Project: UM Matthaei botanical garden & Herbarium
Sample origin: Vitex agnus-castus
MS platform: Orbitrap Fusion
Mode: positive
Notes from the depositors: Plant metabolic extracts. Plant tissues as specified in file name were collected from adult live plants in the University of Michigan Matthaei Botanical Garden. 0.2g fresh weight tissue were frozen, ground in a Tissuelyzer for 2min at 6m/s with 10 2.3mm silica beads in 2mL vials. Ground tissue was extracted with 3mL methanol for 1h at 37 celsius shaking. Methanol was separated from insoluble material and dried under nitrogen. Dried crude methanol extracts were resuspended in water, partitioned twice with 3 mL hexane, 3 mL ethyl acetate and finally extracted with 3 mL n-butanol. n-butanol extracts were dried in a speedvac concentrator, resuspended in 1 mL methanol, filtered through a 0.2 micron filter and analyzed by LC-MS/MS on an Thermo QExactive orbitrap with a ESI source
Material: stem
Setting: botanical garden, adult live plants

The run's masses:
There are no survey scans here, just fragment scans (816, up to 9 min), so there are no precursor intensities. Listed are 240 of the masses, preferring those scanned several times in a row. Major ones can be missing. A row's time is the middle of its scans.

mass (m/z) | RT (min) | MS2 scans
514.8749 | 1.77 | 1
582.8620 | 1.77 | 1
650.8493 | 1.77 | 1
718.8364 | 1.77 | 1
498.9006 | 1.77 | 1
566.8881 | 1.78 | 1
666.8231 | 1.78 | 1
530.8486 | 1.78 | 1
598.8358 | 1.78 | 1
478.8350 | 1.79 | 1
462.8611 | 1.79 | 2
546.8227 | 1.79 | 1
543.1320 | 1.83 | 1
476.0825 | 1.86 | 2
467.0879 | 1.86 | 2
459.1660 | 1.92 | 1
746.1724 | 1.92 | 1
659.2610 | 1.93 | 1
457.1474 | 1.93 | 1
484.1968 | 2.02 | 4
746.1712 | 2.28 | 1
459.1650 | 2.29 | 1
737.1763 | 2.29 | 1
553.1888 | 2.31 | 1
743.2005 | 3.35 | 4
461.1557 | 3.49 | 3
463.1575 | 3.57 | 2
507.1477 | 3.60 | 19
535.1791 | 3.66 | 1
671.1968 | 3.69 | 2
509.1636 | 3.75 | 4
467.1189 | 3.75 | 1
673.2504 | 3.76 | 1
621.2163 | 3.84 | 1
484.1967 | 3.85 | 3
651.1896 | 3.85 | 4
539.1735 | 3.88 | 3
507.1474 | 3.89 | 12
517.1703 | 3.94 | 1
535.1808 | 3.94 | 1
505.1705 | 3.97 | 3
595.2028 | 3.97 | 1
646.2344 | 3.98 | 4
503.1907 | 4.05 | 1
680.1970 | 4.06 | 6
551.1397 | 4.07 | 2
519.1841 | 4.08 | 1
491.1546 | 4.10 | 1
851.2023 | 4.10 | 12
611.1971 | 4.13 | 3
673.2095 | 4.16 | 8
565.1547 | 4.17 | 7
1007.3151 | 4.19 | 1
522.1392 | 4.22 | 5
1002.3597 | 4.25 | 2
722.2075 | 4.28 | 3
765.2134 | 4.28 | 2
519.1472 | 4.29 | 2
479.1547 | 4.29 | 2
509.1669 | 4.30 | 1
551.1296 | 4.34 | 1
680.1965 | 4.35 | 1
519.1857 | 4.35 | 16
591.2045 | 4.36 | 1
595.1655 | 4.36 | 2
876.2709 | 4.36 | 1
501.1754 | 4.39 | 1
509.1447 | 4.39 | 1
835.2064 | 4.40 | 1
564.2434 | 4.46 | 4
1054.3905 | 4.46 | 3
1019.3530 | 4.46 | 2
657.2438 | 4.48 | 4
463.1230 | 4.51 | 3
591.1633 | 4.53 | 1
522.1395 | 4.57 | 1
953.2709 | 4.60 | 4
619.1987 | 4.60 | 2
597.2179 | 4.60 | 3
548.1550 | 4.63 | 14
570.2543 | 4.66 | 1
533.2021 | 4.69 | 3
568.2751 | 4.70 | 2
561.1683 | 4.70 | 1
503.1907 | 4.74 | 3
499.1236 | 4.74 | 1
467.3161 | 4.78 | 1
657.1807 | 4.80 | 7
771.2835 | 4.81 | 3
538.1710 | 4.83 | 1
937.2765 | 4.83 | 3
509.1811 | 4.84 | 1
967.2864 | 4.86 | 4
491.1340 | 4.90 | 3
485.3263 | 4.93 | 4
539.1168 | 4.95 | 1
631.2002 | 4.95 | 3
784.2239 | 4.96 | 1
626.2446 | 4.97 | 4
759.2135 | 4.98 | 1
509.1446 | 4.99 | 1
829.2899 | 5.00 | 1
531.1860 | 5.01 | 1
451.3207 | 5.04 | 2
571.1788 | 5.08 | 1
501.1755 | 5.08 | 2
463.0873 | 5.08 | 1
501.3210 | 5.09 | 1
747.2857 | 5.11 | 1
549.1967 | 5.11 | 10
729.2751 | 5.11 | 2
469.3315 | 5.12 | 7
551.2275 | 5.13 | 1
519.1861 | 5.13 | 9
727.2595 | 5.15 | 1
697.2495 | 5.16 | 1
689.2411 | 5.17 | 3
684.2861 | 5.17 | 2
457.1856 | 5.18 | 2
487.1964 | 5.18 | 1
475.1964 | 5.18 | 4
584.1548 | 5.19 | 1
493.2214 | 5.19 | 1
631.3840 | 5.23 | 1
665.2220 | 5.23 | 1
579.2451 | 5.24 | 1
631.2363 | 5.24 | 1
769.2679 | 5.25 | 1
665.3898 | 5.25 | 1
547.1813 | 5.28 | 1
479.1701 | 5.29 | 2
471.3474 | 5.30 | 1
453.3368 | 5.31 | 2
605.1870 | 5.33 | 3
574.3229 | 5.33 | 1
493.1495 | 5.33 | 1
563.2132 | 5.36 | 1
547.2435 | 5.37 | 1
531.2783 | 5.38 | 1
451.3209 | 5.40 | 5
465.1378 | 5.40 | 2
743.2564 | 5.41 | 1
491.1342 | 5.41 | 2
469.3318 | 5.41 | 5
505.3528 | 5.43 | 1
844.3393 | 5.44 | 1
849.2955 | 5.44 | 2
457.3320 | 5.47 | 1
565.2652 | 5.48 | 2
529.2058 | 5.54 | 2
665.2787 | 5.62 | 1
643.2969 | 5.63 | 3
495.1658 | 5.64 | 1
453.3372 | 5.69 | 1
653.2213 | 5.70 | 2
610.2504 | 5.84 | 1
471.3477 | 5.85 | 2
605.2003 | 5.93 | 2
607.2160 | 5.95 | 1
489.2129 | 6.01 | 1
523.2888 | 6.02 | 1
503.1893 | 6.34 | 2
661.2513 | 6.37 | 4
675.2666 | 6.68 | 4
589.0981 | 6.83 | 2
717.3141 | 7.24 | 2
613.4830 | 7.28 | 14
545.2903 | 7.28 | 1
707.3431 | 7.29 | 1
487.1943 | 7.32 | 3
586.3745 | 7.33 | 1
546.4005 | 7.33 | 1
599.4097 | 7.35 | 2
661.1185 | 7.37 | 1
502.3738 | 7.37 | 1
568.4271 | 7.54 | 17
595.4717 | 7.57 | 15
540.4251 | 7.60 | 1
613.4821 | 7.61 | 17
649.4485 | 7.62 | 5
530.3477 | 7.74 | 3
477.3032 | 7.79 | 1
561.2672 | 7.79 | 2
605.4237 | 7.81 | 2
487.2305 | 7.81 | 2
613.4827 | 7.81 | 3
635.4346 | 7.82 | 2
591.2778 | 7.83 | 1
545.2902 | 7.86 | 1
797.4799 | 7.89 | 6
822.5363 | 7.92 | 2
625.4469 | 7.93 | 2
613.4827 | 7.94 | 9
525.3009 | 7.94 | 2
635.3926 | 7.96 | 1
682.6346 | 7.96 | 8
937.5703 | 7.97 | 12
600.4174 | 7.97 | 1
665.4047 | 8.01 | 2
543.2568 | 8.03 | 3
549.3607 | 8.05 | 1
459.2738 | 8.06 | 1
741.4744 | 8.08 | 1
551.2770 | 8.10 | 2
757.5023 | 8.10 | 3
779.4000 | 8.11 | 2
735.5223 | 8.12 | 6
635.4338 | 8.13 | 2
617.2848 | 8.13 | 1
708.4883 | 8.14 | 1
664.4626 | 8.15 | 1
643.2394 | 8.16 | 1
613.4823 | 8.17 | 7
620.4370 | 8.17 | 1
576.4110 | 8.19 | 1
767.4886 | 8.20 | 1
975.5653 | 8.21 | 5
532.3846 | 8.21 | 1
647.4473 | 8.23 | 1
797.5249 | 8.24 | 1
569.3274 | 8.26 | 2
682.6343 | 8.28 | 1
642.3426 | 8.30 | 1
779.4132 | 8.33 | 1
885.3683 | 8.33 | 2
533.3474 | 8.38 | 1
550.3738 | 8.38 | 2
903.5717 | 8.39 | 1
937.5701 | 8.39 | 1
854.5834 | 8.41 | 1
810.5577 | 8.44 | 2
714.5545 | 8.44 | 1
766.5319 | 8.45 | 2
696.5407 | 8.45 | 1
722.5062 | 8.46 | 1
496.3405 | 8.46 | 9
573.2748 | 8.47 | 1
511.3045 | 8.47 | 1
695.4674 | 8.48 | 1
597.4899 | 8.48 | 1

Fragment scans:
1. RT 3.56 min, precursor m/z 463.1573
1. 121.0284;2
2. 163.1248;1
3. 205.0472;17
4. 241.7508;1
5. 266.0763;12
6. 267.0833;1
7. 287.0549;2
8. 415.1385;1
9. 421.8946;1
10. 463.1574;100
[M+Na]+ of C21H28O10; best candidate, uncertain: COc1cc(C(O)C(CO)Oc2c(OC)cc(C(O)C(O)CO)cc2OC)ccc1O.
Possible structures for C21H28O10 [M+Na]+ (probability):
  0.59 COc1cc(C(O)C(CO)Oc2c(OC)cc(C(O)C(O)CO)cc2OC)ccc1O
  0.41 not listed
Peaks:
  121.0284 C7H5O2+
  205.0472 C9H10NaO4+
  266.0763 C11H15NaO6+•
  267.0833 C11H16NaO6+
  415.1385 C20H24NaO8+
  463.1574 precursor

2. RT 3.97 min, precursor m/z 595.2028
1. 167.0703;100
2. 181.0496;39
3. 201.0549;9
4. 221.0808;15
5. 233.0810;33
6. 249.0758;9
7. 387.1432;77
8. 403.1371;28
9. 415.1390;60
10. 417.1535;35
[M+H-H2O]+ of C28H36O15; a weak lead is COc1cc(C2OCC3(O)C(c4cc(OC)c(OC5OC(CO)C(O)C(O)C5O)c(OC)c4)OCC23O)cc(OC)c1O or something close to it. Likely class: Lignan glycosides.
Peaks:
  167.0703 C9H11O3+
  181.0496 C9H9O4+
  201.0549 C12H9O3+
  221.0808 C12H13O4+
  233.0810 C13H13O4+
  249.0758 C13H13O5+
  387.1432 C21H23O7+
  403.1371 C21H23O8+
  415.1390 C22H23O8+
  417.1535 C22H25O8+

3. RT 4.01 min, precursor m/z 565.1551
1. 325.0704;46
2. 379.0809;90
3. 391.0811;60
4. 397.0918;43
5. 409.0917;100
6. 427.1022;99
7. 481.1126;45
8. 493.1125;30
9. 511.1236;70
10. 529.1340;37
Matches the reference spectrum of Isoschaftoside. Formula C26H28O14, ion [M+H]+, structure O=c1cc(-c2ccc(O)cc2)oc2c(C3OC(CO)C(O)C(O)C3O)c(O)c(C3OCC(O)C(O)C3O)c(O)c12. The spectrum does not separate it from Schaftoside (O=c1cc(-c2ccc(O)cc2)oc2c(C3OCC(O)C(O)C3O)c(O)c(C3OC(CO)C(O)C(O)C3O)c(O)c12). Class: Phenylpropanoids and polyketides / Flavonoids.
Peaks:
  325.0704 C18H13O6+
  397.0918 C21H17O8+
  427.1022 C22H19O9+
  481.1126 C25H21O10+
  493.1125 C26H21O10+
  511.1236 C26H23O11+
  529.1340 C26H25O12+

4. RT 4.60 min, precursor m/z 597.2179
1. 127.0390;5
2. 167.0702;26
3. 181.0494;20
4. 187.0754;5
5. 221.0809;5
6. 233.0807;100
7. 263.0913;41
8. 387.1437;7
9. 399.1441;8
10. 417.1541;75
[M+H]+ of C28H36O14; a weak lead is COc1cc(C(=O)C2COC(c3cc(OC)c(OC4OC(CO)C(O)C(O)C4O)c(OC)c3)C2CO)cc(OC)c1O or something close to it. Likely class: Lignan glycosides.
Peaks:
  127.0390 C6H7O3+
  167.0702 C9H11O3+
  181.0494 C9H9O4+
  187.0754 C12H11O2+
  221.0809 C12H13O4+
  233.0807 C13H13O4+
  263.0913 C14H15O5+
  387.1437 C21H23O7+
  399.1441 C22H23O7+
  417.1541 C22H25O8+

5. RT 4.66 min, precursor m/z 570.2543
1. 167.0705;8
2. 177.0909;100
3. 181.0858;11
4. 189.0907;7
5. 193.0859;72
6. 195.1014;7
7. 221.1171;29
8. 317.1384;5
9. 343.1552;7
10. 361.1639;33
[M+NH4]+ of C27H36O12; a weak lead is COc1cc(C2Oc3c(OC)cc(CCCO)cc3C2COC2OC(CO)C(O)C(O)C2O)cc(OC)c1O or something close to it. Likely class: 2-arylbenzofuran flavonoids.
Possible structures for C27H36O12 [M+NH4]+ (probability):
  0.25 COc1cc(C2Oc3c(OC)cc(CCCO)cc3C2COC2OC(CO)C(O)C(O)C2O)cc(OC)c1O
  0.75 not listed
Peaks:
  167.0705 C9H11O3+
  177.0909 C11H13O2+
  181.0858 C10H13O3+
  189.0907 C12H13O2+
  193.0859 C11H13O3+
  195.1014 C11H15O3+
  221.1171 C13H17O3+
  317.1384 C18H21O5+
  343.1552 C20H23O5+
  361.1639 C20H25O6+

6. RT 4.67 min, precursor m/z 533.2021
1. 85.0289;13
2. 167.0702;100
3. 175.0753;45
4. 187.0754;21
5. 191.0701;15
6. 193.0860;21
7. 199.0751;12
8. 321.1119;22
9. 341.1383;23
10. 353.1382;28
[M+H-H2O]+ of C27H34O12; a weak lead is COc1cc(C2Oc3c(OC)cc(C=CCO)cc3C2COC2OC(CO)C(O)C(O)C2O)cc(OC)c1O or something close to it. Likely class: 2-arylbenzofuran flavonoids.
Peaks:
  85.0289 C4H5O2+
  167.0702 C9H11O3+
  175.0753 C11H11O2+
  187.0754 C12H11O2+
  191.0701 C11H11O3+
  193.0860 C11H13O3+
  199.0751 C13H11O2+
  321.1119 C20H17O4+
  341.1383 C20H21O5+
  353.1382 C21H21O5+

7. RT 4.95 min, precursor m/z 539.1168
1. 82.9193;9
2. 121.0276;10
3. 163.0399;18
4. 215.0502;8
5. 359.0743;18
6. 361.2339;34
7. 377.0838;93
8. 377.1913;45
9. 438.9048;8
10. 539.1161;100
[M+Na]+ of C25H24O12; a weak lead is Isochlorogenic acid A, O=C(C=Cc1ccc(O)c(O)c1)OC1CC(O)(C(=O)O)CC(OC(=O)C=Cc2ccc(O)c(O)c2)C1O or something close to it.
Peaks:
  121.0276 C7H5O2+
  163.0399 C9H7O3+
  359.0743 C16H16NaO8+
  377.0838 C16H18NaO9+
  539.1161 precursor

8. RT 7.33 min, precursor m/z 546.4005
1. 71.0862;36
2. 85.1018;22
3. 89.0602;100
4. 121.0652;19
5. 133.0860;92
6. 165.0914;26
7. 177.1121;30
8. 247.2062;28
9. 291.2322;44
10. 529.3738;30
[M+NH4]+ of C29H52O8; best candidate, uncertain: CCCCCCCCCc1ccc(OCCOCCOCCOCCOCCOCCOCCO)cc1. Likely class: Phenol ethers.
Possible structures for C29H52O8 [M+NH4]+ (probability):
  0.54 CCCCCCCCCc1ccc(OCCOCCOCCOCCOCCOCCOCCO)cc1
  0.09 CCCCCCC(C)(C)c1ccc(OCCOCCOCCOCCOCCOCCOCCO)cc1
  0.04 CCC(C)CCC(CC)c1ccc(OCCOCCOCCOCCOCCOCCOCCO)cc1
  0.33 not listed
Peaks:
  71.0862 C5H11+
  85.1018 C6H13+
  121.0652 C8H9O+
  165.0914 C10H13O2+
  247.2062 C17H27O+
  291.2322 C19H31O2+
  529.3738 C29H53O8+

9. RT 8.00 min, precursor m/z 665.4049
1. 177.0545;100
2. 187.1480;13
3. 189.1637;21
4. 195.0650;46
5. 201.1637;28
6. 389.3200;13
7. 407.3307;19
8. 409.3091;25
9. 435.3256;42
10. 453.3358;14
[M+H]+ of C40H56O8; a weak lead is 3-O-trans-Feruloyleuscaphic acid, COc1cc(C=CC(=O)OC2C(O)CC3(C)C(CCC4(C)C3CC=C3C5C(C(=O)O)(CCC(C)C5(C)O)CCC34C)C2(C)C)ccc1O or something close to it. Likely class: Prenol lipids.
Possible structures for C40H56O8 [M+H]+ (probability):
  0.14 3-O-trans-Feruloyleuscaphic acid, COc1cc(C=CC(=O)OC2C(O)CC3(C)C(CCC4(C)C3CC=C3C5C(C(=O)O)(CCC(C)C5(C)O)CCC34C)C2(C)C)ccc1O
  0.13 COc1cc(C=CC(=O)OCC2(C)C(O)CCC3(C)C2CCC2(C)C3CC=C3C4C(C(=O)O)(CCC(C)C4(C)O)CCC32C)ccc1O
  0.73 not listed
Peaks:
  177.0545 C10H9O3+
  187.1480 C14H19+
  189.1637 C14H21+
  195.0650 C10H11O4+
  201.1637 C15H21+
  389.3200 C29H41+
  407.3307 C29H43O+
  409.3091 C28H41O2+
  435.3256 C30H43O2+
  453.3358 C30H45O3+

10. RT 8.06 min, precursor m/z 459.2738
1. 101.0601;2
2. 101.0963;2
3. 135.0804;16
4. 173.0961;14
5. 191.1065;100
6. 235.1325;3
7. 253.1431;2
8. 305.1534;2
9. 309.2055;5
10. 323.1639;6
[M+H]+ of C27H38O6, probably CCCCOCCOCC(O)COc1ccc(C(C)(C)c2ccc(OCC3CO3)cc2)cc1. Likely class: Benzene and substituted derivatives.
Possible structures for C27H38O6 [M+H]+ (probability):
  0.70 CCCCOCCOCC(O)COc1ccc(C(C)(C)c2ccc(OCC3CO3)cc2)cc1
  0.30 not listed
Peaks:
  135.0804 C9H11O+
  173.0961 C12H13O+
  191.1065 C12H15O2+ from *C(C)(C)c1ccc(OCC2CO2)cc1
  309.2055 C18H29O4+ from *C(C)(C)c1ccc(OCC(O)COCCOCCCC)cc1

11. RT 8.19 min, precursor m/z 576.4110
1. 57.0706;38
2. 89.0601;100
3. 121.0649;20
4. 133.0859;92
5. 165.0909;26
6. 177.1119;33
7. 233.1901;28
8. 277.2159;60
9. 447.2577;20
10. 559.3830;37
[M+NH4]+ of C30H54O9; best candidate, uncertain: Anapoe-X-114, CC(C)(C)CC(C)(C)c1ccc(OCCOCCOCCOCCOCCOCCOCCOCCO)cc1.
Possible structures for C30H54O9 [M+NH4]+ (probability):
  0.54 Anapoe-X-114, CC(C)(C)CC(C)(C)c1ccc(OCCOCCOCCOCCOCCOCCOCCOCCO)cc1
  0.11 CCCCCCCCc1ccc(OCCOCCOCCOCCOCCOCCOCCOCCO)cc1
  0.35 not listed
Peaks:
  57.0706 C4H9+
  89.0601 C4H9O2+
  121.0649 C8H9O+
  133.0859 C6H13O3+
  165.0909 C10H13O2+
  177.1119 C8H17O4+
  233.1901 C16H25O+
  277.2159 C18H29O2+
  447.2577 C22H39O9+
  559.3830 C30H55O9+

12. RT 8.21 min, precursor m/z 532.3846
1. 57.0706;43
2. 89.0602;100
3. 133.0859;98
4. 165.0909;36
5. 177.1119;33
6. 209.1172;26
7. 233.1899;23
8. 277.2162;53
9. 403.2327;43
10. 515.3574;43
[M+NH4]+ of C28H50O8, probably CC(C)(C)CC(C)(C)c1ccc(OCCOCCOCCOCCOCCOCCOCCO)cc1. Likely class: Benzene and substituted derivatives.
Possible structures for C28H50O8 [M+NH4]+ (probability):
  0.79 CC(C)(C)CC(C)(C)c1ccc(OCCOCCOCCOCCOCCOCCOCCO)cc1
  0.21 not listed
Peaks:
  57.0706 C4H9+ from *C(C)(C)C
  165.0909 C10H13O2+
  209.1172 C12H17O3+
  233.1899 C16H25O+ from *CCOc1ccc(C(C)(C)CC(C)(C)C)cc1
  277.2162 C18H29O2+ from *CCOCCOc1ccc(C(C)(C)CC(C)(C)C)cc1
  403.2327 C20H35O8+ from *c1ccc(OCCOCCOCCOCCOCCOCCOCCO)cc1
  515.3574 C28H51O8+

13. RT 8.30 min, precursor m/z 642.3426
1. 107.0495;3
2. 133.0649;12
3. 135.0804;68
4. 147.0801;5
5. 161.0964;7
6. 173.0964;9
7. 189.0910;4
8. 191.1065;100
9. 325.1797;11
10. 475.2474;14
[M+NH4]+ of C39H44O7, probably CC(C)(c1ccc(OCC(O)COc2ccc(C(C)(C)c3ccc(OCC4CO4)cc3)cc2)cc1)c1ccc(OCC2CO2)cc1. Likely class: Benzene and substituted derivatives.
Possible structures for C39H44O7 [M+NH4]+ (probability):
  0.70 CC(C)(c1ccc(OCC(O)COc2ccc(C(C)(C)c3ccc(OCC4CO4)cc3)cc2)cc1)c1ccc(OCC2CO2)cc1
  0.30 not listed
Peaks:
  133.0649 C9H9O+
  135.0804 C9H11O+
  147.0801 C10H11O+
  161.0964 C11H13O+
  173.0964 C12H13O+
  189.0910 C12H13O2+
  191.1065 C12H15O2+ from *C(C)(C)c1ccc(OCC2CO2)cc1
  325.1797 C21H25O3+
  475.2474 C30H35O5+

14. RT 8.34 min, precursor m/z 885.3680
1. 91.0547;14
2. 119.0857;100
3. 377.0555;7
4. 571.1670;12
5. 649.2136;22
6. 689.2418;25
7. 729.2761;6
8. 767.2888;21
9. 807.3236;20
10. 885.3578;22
[M+H]+ of C53H58O8P2; best candidate, uncertain: CC(C)(c1ccccc1)c1ccc(OP2(=O)OCC3(CO2)COP(=O)(Oc2ccc(C(C)(C)c4ccccc4)cc2C(C)(C)c2ccccc2)OC3)c(C(C)(C)c2ccccc2)c1. This scan alone may not settle the call.
Possible structures for C53H58O8P2 [M+H]+ (probability):
  0.64 CC(C)(c1ccccc1)c1ccc(OP2(=O)OCC3(CO2)COP(=O)(Oc2ccc(C(C)(C)c4ccccc4)cc2C(C)(C)c2ccccc2)OC3)c(C(C)(C)c2ccccc2)c1
  0.36 not listed
Peaks:
  91.0547 C7H7+
  119.0857 C9H11+
  377.0555 C14H19O8P2+
  689.2418 C38H43O8P2+
  729.2761 C41H47O8P2+
  767.2888 C44H49O8P2+
  807.3236 C47H53O8P2+

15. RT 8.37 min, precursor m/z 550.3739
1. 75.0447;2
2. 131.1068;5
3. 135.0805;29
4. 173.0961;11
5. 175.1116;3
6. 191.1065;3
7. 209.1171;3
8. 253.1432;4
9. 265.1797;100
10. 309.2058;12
[M+NH4]+ of C31H48O7; best candidate, uncertain: CCCCOCCOCC(O)COc1ccc(C(C)(C)c2ccc(OCC(O)COCCCC)cc2)cc1. Likely class: Benzene and substituted derivatives.
Possible structures for C31H48O7 [M+NH4]+ (probability):
  0.65 CCCCOCCOCC(O)COc1ccc(C(C)(C)c2ccc(OCC(O)COCCCC)cc2)cc1
  0.03 CC(C)COCCOCC(O)COc1ccc(C(C)(C)c2ccc(OCC(O)COCC(C)C)cc2)cc1 (in silico)
  0.32 not listed
Peaks:
  131.1068 C7H15O2+
  135.0805 C9H11O+
  173.0961 C12H13O+
  253.1432 C14H21O4+
  265.1797 C16H25O3+
  309.2058 C18H29O4+

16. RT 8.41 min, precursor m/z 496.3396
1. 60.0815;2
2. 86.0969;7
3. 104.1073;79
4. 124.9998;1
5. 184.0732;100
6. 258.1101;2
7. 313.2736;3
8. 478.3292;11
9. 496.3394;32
LPC 16:0, C24H50NO7P, [M+H]+; lysophosphatidylcholine by its class-specific fragments. The spectrum gives chain length, not branching or attachment site.
Peaks:
  86.0969 C5H12N+
  104.1073 C5H14NO+
  184.0732 C5H15NO4P+
  478.3292 C24H49NO6P+
  496.3394 precursor

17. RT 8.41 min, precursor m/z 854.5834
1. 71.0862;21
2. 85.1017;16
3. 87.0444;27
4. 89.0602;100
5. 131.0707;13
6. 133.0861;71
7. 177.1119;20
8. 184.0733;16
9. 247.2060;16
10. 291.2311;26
[M+NH4]+ of C43H80O15; a weak lead is CCCCCCCCCc1ccc(OCCOCCOCCOCCOCCOCCOCCOCCOCCOCCOCCOCCOCCOCCO)cc1 or something close to it.
Possible structures for C43H80O15 [M+NH4]+ (probability):
  0.33 CCCCCCCCCc1ccc(OCCOCCOCCOCCOCCOCCOCCOCCOCCOCCOCCOCCOCCOCCO)cc1
  0.06 CCC(C)CCC(CC)c1ccc(OCCOCCOCCOCCOCCOCCOCCOCCOCCOCCOCCOCCOCCOCCO)cc1
  0.04 CCCCCCC(C)(C)c1ccc(OCCOCCOCCOCCOCCOCCOCCOCCOCCOCCOCCOCCOCCOCCO)cc1
  0.57 not listed
Peaks:
  71.0862 C5H11+
  85.1017 C6H13+
  87.0444 C4H7O2+
  89.0602 C4H9O2+
  131.0707 C6H11O3+
  133.0861 C6H13O3+
  177.1119 C8H17O4+
  247.2060 C17H27O+
  291.2311 C19H31O2+

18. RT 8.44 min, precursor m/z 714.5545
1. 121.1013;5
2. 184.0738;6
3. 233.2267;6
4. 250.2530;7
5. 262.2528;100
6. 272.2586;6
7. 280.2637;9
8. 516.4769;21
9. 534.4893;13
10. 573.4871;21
Tentatively the lipid HexCer 34:2;O3 (C40H75NO9, [M+H]+).
Peaks:
  121.1013 C9H13+
  233.2267 C17H29+
  250.2530 C17H32N+
  262.2528 C18H32N+
  272.2586 C16H34NO2+
  280.2637 C18H34NO+
  516.4769 C34H62NO2+
  534.4893 C34H64NO3+
  573.4871 C37H65O4+

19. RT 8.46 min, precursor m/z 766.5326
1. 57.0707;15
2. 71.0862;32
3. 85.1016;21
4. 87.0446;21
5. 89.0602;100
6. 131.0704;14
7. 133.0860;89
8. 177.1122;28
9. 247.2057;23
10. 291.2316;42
[M+NH4]+ of C39H72O13; a weak lead is CCCCCCCCCc1ccc(OCCOCCOCCOCCOCCOCCOCCOCCOCCOCCOCCOCCO)cc1 or something close to it. Likely class: Phenol ethers.
Possible structures for C39H72O13 [M+NH4]+ (probability):
  0.34 CCCCCCCCCc1ccc(OCCOCCOCCOCCOCCOCCOCCOCCOCCOCCOCCOCCO)cc1
  0.10 CCCCCCC(C)(C)c1ccc(OCCOCCOCCOCCOCCOCCOCCOCCOCCOCCOCCOCCO)cc1
  0.06 CCC(C)CCC(CC)c1ccc(OCCOCCOCCOCCOCCOCCOCCOCCOCCOCCOCCOCCO)cc1
  0.03 CCCCC(CCCC)c1ccc(OCCOCCOCCOCCOCCOCCOCCOCCOCCOCCOCCOCCO)cc1
  0.47 not listed
Peaks:
  57.0707 C4H9+
  71.0862 C5H11+
  85.1016 C6H13+
  87.0446 C4H7O2+
  89.0602 C4H9O2+
  131.0704 C6H11O3+
  133.0860 C6H13O3+
  177.1122 C8H17O4+
  247.2057 C17H27O+
  291.2316 C19H31O2+

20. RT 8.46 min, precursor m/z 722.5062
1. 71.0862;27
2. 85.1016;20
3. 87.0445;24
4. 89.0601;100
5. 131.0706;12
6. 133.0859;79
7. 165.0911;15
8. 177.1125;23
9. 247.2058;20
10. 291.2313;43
[M+NH4]+ of C37H68O12; a weak lead is CCCCCCCCCc1ccc(OCCOCCOCCOCCOCCOCCOCCOCCOCCOCCOCCO)cc1 or something close to it. Likely class: Phenol ethers.
Possible structures for C37H68O12 [M+NH4]+ (probability):
  0.37 CCCCCCCCCc1ccc(OCCOCCOCCOCCOCCOCCOCCOCCOCCOCCOCCO)cc1
  0.11 CCCCCCC(C)(C)c1ccc(OCCOCCOCCOCCOCCOCCOCCOCCOCCOCCOCCO)cc1
  0.06 CCC(C)CCC(CC)c1ccc(OCCOCCOCCOCCOCCOCCOCCOCCOCCOCCOCCO)cc1
  0.46 not listed
Peaks:
  71.0862 C5H11+
  85.1016 C6H13+
  87.0445 C4H7O2+
  89.0601 C4H9O2+
  131.0706 C6H11O3+
  133.0859 C6H13O3+
  165.0911 C10H13O2+
  177.1125 C8H17O4+
  247.2058 C17H27O+
  291.2313 C19H31O2+

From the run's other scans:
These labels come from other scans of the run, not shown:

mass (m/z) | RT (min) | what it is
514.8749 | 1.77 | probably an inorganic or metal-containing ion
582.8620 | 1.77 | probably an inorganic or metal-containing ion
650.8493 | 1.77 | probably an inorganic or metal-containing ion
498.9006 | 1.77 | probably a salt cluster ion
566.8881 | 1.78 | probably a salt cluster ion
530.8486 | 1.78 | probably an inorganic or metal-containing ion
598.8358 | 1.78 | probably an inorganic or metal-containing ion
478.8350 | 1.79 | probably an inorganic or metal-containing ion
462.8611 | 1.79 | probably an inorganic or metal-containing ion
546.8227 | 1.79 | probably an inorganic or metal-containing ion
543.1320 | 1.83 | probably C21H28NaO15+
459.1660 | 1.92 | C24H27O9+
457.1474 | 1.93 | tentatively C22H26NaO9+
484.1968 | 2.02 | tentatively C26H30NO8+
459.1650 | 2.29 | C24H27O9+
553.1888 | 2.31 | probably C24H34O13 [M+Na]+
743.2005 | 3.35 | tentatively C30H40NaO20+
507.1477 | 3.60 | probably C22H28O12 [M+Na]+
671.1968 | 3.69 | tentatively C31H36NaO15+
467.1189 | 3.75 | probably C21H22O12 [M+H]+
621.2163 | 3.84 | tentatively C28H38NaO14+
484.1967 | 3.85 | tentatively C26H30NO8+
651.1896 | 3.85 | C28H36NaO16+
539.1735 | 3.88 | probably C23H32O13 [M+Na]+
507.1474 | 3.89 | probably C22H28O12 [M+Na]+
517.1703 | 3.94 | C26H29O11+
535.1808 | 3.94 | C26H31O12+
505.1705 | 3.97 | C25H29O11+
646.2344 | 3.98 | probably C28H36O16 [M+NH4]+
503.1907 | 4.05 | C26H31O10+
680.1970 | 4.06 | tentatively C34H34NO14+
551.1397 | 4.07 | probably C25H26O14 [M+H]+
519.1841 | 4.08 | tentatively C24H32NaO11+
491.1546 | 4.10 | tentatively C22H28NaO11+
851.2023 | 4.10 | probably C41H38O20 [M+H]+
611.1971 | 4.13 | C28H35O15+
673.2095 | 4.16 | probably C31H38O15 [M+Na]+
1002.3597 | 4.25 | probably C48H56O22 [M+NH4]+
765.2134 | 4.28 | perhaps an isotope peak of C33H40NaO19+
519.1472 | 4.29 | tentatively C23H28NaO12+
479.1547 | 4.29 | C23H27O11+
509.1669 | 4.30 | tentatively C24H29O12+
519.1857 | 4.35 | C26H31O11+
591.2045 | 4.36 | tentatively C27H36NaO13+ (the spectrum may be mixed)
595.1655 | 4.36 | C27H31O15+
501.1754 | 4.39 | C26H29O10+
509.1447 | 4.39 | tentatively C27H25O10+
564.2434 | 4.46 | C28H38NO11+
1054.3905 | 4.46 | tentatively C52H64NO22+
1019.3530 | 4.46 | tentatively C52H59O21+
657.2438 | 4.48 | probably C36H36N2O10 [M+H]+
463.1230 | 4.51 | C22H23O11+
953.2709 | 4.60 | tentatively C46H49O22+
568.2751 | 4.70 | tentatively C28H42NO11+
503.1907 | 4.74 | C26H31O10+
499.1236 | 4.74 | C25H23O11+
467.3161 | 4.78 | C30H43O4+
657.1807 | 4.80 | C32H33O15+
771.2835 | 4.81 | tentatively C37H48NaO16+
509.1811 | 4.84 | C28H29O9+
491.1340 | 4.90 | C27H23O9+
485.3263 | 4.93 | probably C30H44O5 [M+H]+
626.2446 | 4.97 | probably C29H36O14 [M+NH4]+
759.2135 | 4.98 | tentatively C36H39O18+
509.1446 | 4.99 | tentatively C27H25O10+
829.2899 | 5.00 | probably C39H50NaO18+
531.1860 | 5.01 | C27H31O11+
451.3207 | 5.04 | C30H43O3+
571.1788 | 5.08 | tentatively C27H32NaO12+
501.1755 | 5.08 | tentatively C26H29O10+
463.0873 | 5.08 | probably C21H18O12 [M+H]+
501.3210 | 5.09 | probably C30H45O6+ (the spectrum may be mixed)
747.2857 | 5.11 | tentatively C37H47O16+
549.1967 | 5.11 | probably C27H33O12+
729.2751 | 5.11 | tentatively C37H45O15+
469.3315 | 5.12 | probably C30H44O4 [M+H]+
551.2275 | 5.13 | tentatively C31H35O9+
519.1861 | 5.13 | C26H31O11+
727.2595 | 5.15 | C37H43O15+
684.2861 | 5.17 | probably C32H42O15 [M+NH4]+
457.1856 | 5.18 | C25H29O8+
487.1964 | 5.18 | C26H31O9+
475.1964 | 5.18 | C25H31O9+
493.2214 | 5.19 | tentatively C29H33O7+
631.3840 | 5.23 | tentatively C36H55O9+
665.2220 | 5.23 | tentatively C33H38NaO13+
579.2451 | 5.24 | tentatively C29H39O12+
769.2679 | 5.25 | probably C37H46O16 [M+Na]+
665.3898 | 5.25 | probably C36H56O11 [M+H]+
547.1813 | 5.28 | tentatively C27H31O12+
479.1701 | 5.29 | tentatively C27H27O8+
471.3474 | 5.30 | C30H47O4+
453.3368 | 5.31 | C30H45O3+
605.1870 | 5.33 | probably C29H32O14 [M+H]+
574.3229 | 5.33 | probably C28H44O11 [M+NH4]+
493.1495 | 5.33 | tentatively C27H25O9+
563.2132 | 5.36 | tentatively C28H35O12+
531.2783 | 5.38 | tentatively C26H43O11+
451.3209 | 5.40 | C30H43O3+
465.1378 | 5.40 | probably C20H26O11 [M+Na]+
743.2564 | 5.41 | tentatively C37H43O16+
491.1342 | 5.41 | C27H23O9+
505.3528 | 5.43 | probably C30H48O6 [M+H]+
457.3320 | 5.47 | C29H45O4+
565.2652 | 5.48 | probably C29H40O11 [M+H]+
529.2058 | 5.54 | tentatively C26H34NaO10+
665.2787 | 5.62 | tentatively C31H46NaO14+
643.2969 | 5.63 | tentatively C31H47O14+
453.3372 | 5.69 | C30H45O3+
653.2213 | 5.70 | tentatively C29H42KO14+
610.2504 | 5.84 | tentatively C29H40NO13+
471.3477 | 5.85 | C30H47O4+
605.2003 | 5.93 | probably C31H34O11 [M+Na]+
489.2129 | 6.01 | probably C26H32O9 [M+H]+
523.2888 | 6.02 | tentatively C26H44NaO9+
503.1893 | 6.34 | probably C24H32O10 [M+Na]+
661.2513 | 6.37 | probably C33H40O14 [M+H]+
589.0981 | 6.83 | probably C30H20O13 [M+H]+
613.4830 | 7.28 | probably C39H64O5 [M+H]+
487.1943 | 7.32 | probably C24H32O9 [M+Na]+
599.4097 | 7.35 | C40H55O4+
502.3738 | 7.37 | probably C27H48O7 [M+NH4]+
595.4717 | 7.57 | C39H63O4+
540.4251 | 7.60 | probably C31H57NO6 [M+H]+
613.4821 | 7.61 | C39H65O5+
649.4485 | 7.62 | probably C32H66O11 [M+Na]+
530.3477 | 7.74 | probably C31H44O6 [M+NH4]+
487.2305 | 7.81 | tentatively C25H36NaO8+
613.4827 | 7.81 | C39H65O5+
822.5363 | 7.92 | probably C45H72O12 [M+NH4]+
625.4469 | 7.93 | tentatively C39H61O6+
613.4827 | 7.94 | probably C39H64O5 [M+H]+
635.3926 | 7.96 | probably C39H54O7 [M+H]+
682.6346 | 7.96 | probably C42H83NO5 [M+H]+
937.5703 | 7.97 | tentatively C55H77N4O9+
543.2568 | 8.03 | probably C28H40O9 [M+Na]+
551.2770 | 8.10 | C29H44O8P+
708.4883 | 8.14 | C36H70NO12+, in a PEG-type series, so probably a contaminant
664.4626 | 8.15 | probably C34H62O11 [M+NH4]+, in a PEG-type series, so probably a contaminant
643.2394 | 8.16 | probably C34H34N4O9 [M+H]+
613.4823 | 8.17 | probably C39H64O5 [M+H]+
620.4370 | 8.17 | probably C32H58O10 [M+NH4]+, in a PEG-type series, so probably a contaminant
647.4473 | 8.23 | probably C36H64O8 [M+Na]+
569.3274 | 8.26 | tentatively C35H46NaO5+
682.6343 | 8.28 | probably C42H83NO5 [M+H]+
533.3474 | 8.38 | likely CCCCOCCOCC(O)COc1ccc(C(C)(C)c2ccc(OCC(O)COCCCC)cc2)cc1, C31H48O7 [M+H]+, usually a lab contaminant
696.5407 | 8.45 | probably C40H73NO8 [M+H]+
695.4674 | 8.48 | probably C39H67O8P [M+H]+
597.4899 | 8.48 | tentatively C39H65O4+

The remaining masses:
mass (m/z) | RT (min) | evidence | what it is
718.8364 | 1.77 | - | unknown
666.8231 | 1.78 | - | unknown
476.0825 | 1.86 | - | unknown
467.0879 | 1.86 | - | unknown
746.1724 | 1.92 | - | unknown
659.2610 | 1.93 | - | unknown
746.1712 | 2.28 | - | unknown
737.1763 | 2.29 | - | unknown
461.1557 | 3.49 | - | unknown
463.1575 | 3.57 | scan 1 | tentatively COc1cc(C(O)C(CO)Oc2c(OC)cc(C(O)C(O)CO)cc2OC)ccc1O, C21H28O10 [M+Na]+
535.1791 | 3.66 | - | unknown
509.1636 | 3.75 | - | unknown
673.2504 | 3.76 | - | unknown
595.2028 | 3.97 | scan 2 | tentatively COc1cc(C2OCC3(O)C(c4cc(OC)c(OC5OC(CO)C(O)C(O)C5O)c(OC)c4)OCC23O)cc(OC)c1O or an isomer, C28H36O15 [M+H-H2O]+
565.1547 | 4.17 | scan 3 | putatively Isoschaftoside or an isomer, C26H28O14 [M+H]+
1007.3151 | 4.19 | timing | probably [M+Na]+ of the molecule that gives 1002.3597 (C48H56O22)
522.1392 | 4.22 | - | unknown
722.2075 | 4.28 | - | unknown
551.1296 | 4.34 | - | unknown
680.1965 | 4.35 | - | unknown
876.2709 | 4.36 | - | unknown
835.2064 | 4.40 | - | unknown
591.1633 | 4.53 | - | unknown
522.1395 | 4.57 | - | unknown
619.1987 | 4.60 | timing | probably [M+Na]+ of the molecule that gives 597.2179 (C28H36O14)
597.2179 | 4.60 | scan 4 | tentatively COc1cc(C(=O)C2COC(c3cc(OC)c(OC4OC(CO)C(O)C(O)C4O)c(OC)c3)C2CO)cc(OC)c1O or an isomer, C28H36O14 [M+H]+
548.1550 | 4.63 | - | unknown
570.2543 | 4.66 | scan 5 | tentatively COc1cc(C2Oc3c(OC)cc(CCCO)cc3C2COC2OC(CO)C(O)C(O)C2O)cc(OC)c1O or an isomer, C27H36O12 [M+NH4]+
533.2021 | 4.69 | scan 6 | tentatively COc1cc(C2Oc3c(OC)cc(C=CCO)cc3C2COC2OC(CO)C(O)C(O)C2O)cc(OC)c1O or an isomer, C27H34O12 [M+H-H2O]+
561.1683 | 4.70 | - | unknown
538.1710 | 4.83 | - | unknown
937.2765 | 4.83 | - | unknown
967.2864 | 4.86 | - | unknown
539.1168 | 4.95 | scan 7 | tentatively Isochlorogenic acid A or an isomer, C25H24O12 [M+Na]+
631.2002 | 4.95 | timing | probably [M+Na]+ of the molecule that gives 626.2446 (C29H36O14)
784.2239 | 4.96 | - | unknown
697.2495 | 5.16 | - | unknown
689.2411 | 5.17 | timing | probably [M+Na]+ of the molecule that gives 684.2861 (C32H42O15)
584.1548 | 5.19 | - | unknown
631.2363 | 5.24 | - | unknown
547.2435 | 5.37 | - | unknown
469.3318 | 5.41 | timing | probably [M+H-2H2O]+ of the molecule that gives 505.3528 (C30H48O6)
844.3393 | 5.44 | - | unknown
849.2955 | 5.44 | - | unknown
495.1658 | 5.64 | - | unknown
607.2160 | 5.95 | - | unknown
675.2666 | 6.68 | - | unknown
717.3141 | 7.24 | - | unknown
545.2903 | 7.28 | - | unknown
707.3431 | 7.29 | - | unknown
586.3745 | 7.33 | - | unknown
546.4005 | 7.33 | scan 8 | tentatively CCCCCCCCCc1ccc(OCCOCCOCCOCCOCCOCCOCCO)cc1, C29H52O8 [M+NH4]+, usually a lab contaminant
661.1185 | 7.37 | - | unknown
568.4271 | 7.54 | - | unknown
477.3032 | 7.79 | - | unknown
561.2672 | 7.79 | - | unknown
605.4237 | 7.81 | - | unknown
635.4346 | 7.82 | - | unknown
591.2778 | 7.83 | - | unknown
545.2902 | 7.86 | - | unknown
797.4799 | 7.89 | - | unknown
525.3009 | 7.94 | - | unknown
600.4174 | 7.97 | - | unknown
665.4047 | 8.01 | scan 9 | tentatively 3-O-trans-Feruloyleuscaphic acid or an isomer, C40H56O8 [M+H]+
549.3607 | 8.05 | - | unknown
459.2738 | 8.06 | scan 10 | likely CCCCOCCOCC(O)COc1ccc(C(C)(C)c2ccc(OCC3CO3)cc2)cc1, C27H38O6 [M+H]+, usually a lab contaminant
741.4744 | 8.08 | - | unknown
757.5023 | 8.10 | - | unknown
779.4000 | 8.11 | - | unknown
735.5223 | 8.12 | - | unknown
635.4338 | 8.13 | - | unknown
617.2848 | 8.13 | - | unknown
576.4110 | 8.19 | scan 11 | tentatively Anapoe-X-114, C30H54O9 [M+NH4]+, usually a lab contaminant
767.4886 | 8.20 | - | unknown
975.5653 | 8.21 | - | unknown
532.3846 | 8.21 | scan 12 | likely CC(C)(C)CC(C)(C)c1ccc(OCCOCCOCCOCCOCCOCCOCCO)cc1, C28H50O8 [M+NH4]+, usually a lab contaminant
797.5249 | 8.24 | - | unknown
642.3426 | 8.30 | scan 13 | likely CC(C)(c1ccc(OCC(O)COc2ccc(C(C)(C)c3ccc(OCC4CO4)cc3)cc2)cc1)c1ccc(OCC2CO2)cc1, C39H44O7 [M+NH4]+, usually a lab contaminant
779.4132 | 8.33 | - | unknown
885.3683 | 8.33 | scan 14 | tentatively CC(C)(c1ccccc1)c1ccc(OP2(=O)OCC3(CO2)COP(=O)(Oc2ccc(C(C)(C)c4ccccc4)cc2C(C)(C)c2ccccc2)OC3)c(C(C)(C)c2ccccc2)c1, C53H58O8P2 [M+H]+, usually a lab contaminant
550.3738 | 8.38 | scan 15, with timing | probably [M+NH4]+ of the molecule that gives 533.3474 (C31H48O7), usually a lab contaminant
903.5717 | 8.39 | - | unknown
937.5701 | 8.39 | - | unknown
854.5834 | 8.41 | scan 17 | tentatively CCCCCCCCCc1ccc(OCCOCCOCCOCCOCCOCCOCCOCCOCCOCCOCCOCCOCCOCCO)cc1 or an isomer, C43H80O15 [M+NH4]+, usually a lab contaminant
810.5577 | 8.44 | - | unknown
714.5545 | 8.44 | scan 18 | tentatively HexCer 34:2;O3, C40H75NO9 [M+H]+
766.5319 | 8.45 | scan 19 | tentatively CCCCCCCCCc1ccc(OCCOCCOCCOCCOCCOCCOCCOCCOCCOCCOCCOCCO)cc1 or an isomer, C39H72O13 [M+NH4]+, usually a lab contaminant
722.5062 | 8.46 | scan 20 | tentatively CCCCCCCCCc1ccc(OCCOCCOCCOCCOCCOCCOCCOCCOCCOCCOCCO)cc1 or an isomer, C37H68O12 [M+NH4]+, usually a lab contaminant
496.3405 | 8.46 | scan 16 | LPC 16:0, C24H50NO7P [M+H]+
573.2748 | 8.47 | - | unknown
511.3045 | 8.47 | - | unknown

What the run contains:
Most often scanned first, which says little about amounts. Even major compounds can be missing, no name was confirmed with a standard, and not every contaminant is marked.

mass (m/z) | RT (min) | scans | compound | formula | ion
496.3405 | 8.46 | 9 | LPC 16:0 | C24H50NO7P | [M+H]+
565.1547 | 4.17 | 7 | putatively Isoschaftoside or an isomer | C26H28O14 | [M+H]+
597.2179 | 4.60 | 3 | tentatively COc1cc(C(=O)C2COC(c3cc(OC)c(OC4OC(CO)C(O)C(O)C4O)c(OC)c3)C2CO)cc(OC)c1O or an isomer | C28H36O14 | [M+H]+
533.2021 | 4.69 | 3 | tentatively COc1cc(C2Oc3c(OC)cc(C=CCO)cc3C2COC2OC(CO)C(O)C(O)C2O)cc(OC)c1O or an isomer | C27H34O12 | [M+H-H2O]+
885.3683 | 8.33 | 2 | tentatively CC(C)(c1ccccc1)c1ccc(OP2(=O)OCC3(CO2)COP(=O)(Oc2ccc(C(C)(C)c4ccccc4)cc2C(C)(C)c2ccccc2)OC3)c(C(C)(C)c2ccccc2)c1, usually a lab contaminant | C53H58O8P2 | [M+H]+
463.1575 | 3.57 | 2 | tentatively COc1cc(C(O)C(CO)Oc2c(OC)cc(C(O)C(O)CO)cc2OC)ccc1O | C21H28O10 | [M+Na]+
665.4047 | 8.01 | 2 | tentatively 3-O-trans-Feruloyleuscaphic acid or an isomer | C40H56O8 | [M+H]+
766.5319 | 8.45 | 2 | tentatively CCCCCCCCCc1ccc(OCCOCCOCCOCCOCCOCCOCCOCCOCCOCCOCCOCCO)cc1 or an isomer, usually a lab contaminant | C39H72O13 | [M+NH4]+
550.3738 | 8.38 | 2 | likely CCCCOCCOCC(O)COc1ccc(C(C)(C)c2ccc(OCC(O)COCCCC)cc2)cc1, usually a lab contaminant | C31H48O7 | probably [M+NH4]+
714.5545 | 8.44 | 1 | tentatively HexCer 34:2;O3 | C40H75NO9 | [M+H]+
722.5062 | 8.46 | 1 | tentatively CCCCCCCCCc1ccc(OCCOCCOCCOCCOCCOCCOCCOCCOCCOCCOCCO)cc1 or an isomer, usually a lab contaminant | C37H68O12 | [M+NH4]+
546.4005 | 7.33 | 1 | tentatively CCCCCCCCCc1ccc(OCCOCCOCCOCCOCCOCCOCCO)cc1, usually a lab contaminant | C29H52O8 | [M+NH4]+
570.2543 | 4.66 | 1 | tentatively COc1cc(C2Oc3c(OC)cc(CCCO)cc3C2COC2OC(CO)C(O)C(O)C2O)cc(OC)c1O or an isomer | C27H36O12 | [M+NH4]+
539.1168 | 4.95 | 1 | tentatively Isochlorogenic acid A or an isomer | C25H24O12 | [M+Na]+
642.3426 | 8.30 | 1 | likely CC(C)(c1ccc(OCC(O)COc2ccc(C(C)(C)c3ccc(OCC4CO4)cc3)cc2)cc1)c1ccc(OCC2CO2)cc1, usually a lab contaminant | C39H44O7 | [M+NH4]+
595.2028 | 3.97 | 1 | tentatively COc1cc(C2OCC3(O)C(c4cc(OC)c(OC5OC(CO)C(O)C(O)C5O)c(OC)c4)OCC23O)cc(OC)c1O or an isomer | C28H36O15 | [M+H-H2O]+
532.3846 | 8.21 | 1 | likely CC(C)(C)CC(C)(C)c1ccc(OCCOCCOCCOCCOCCOCCOCCO)cc1, usually a lab contaminant | C28H50O8 | [M+NH4]+
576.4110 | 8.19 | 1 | tentatively Anapoe-X-114, usually a lab contaminant | C30H54O9 | [M+NH4]+
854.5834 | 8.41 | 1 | tentatively CCCCCCCCCc1ccc(OCCOCCOCCOCCOCCOCCOCCOCCOCCOCCOCCOCCOCCOCCO)cc1 or an isomer, usually a lab contaminant | C43H80O15 | [M+NH4]+
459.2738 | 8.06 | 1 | likely CCCCOCCOCC(O)COc1ccc(C(C)(C)c2ccc(OCC3CO3)cc2)cc1, usually a lab contaminant | C27H38O6 | [M+H]+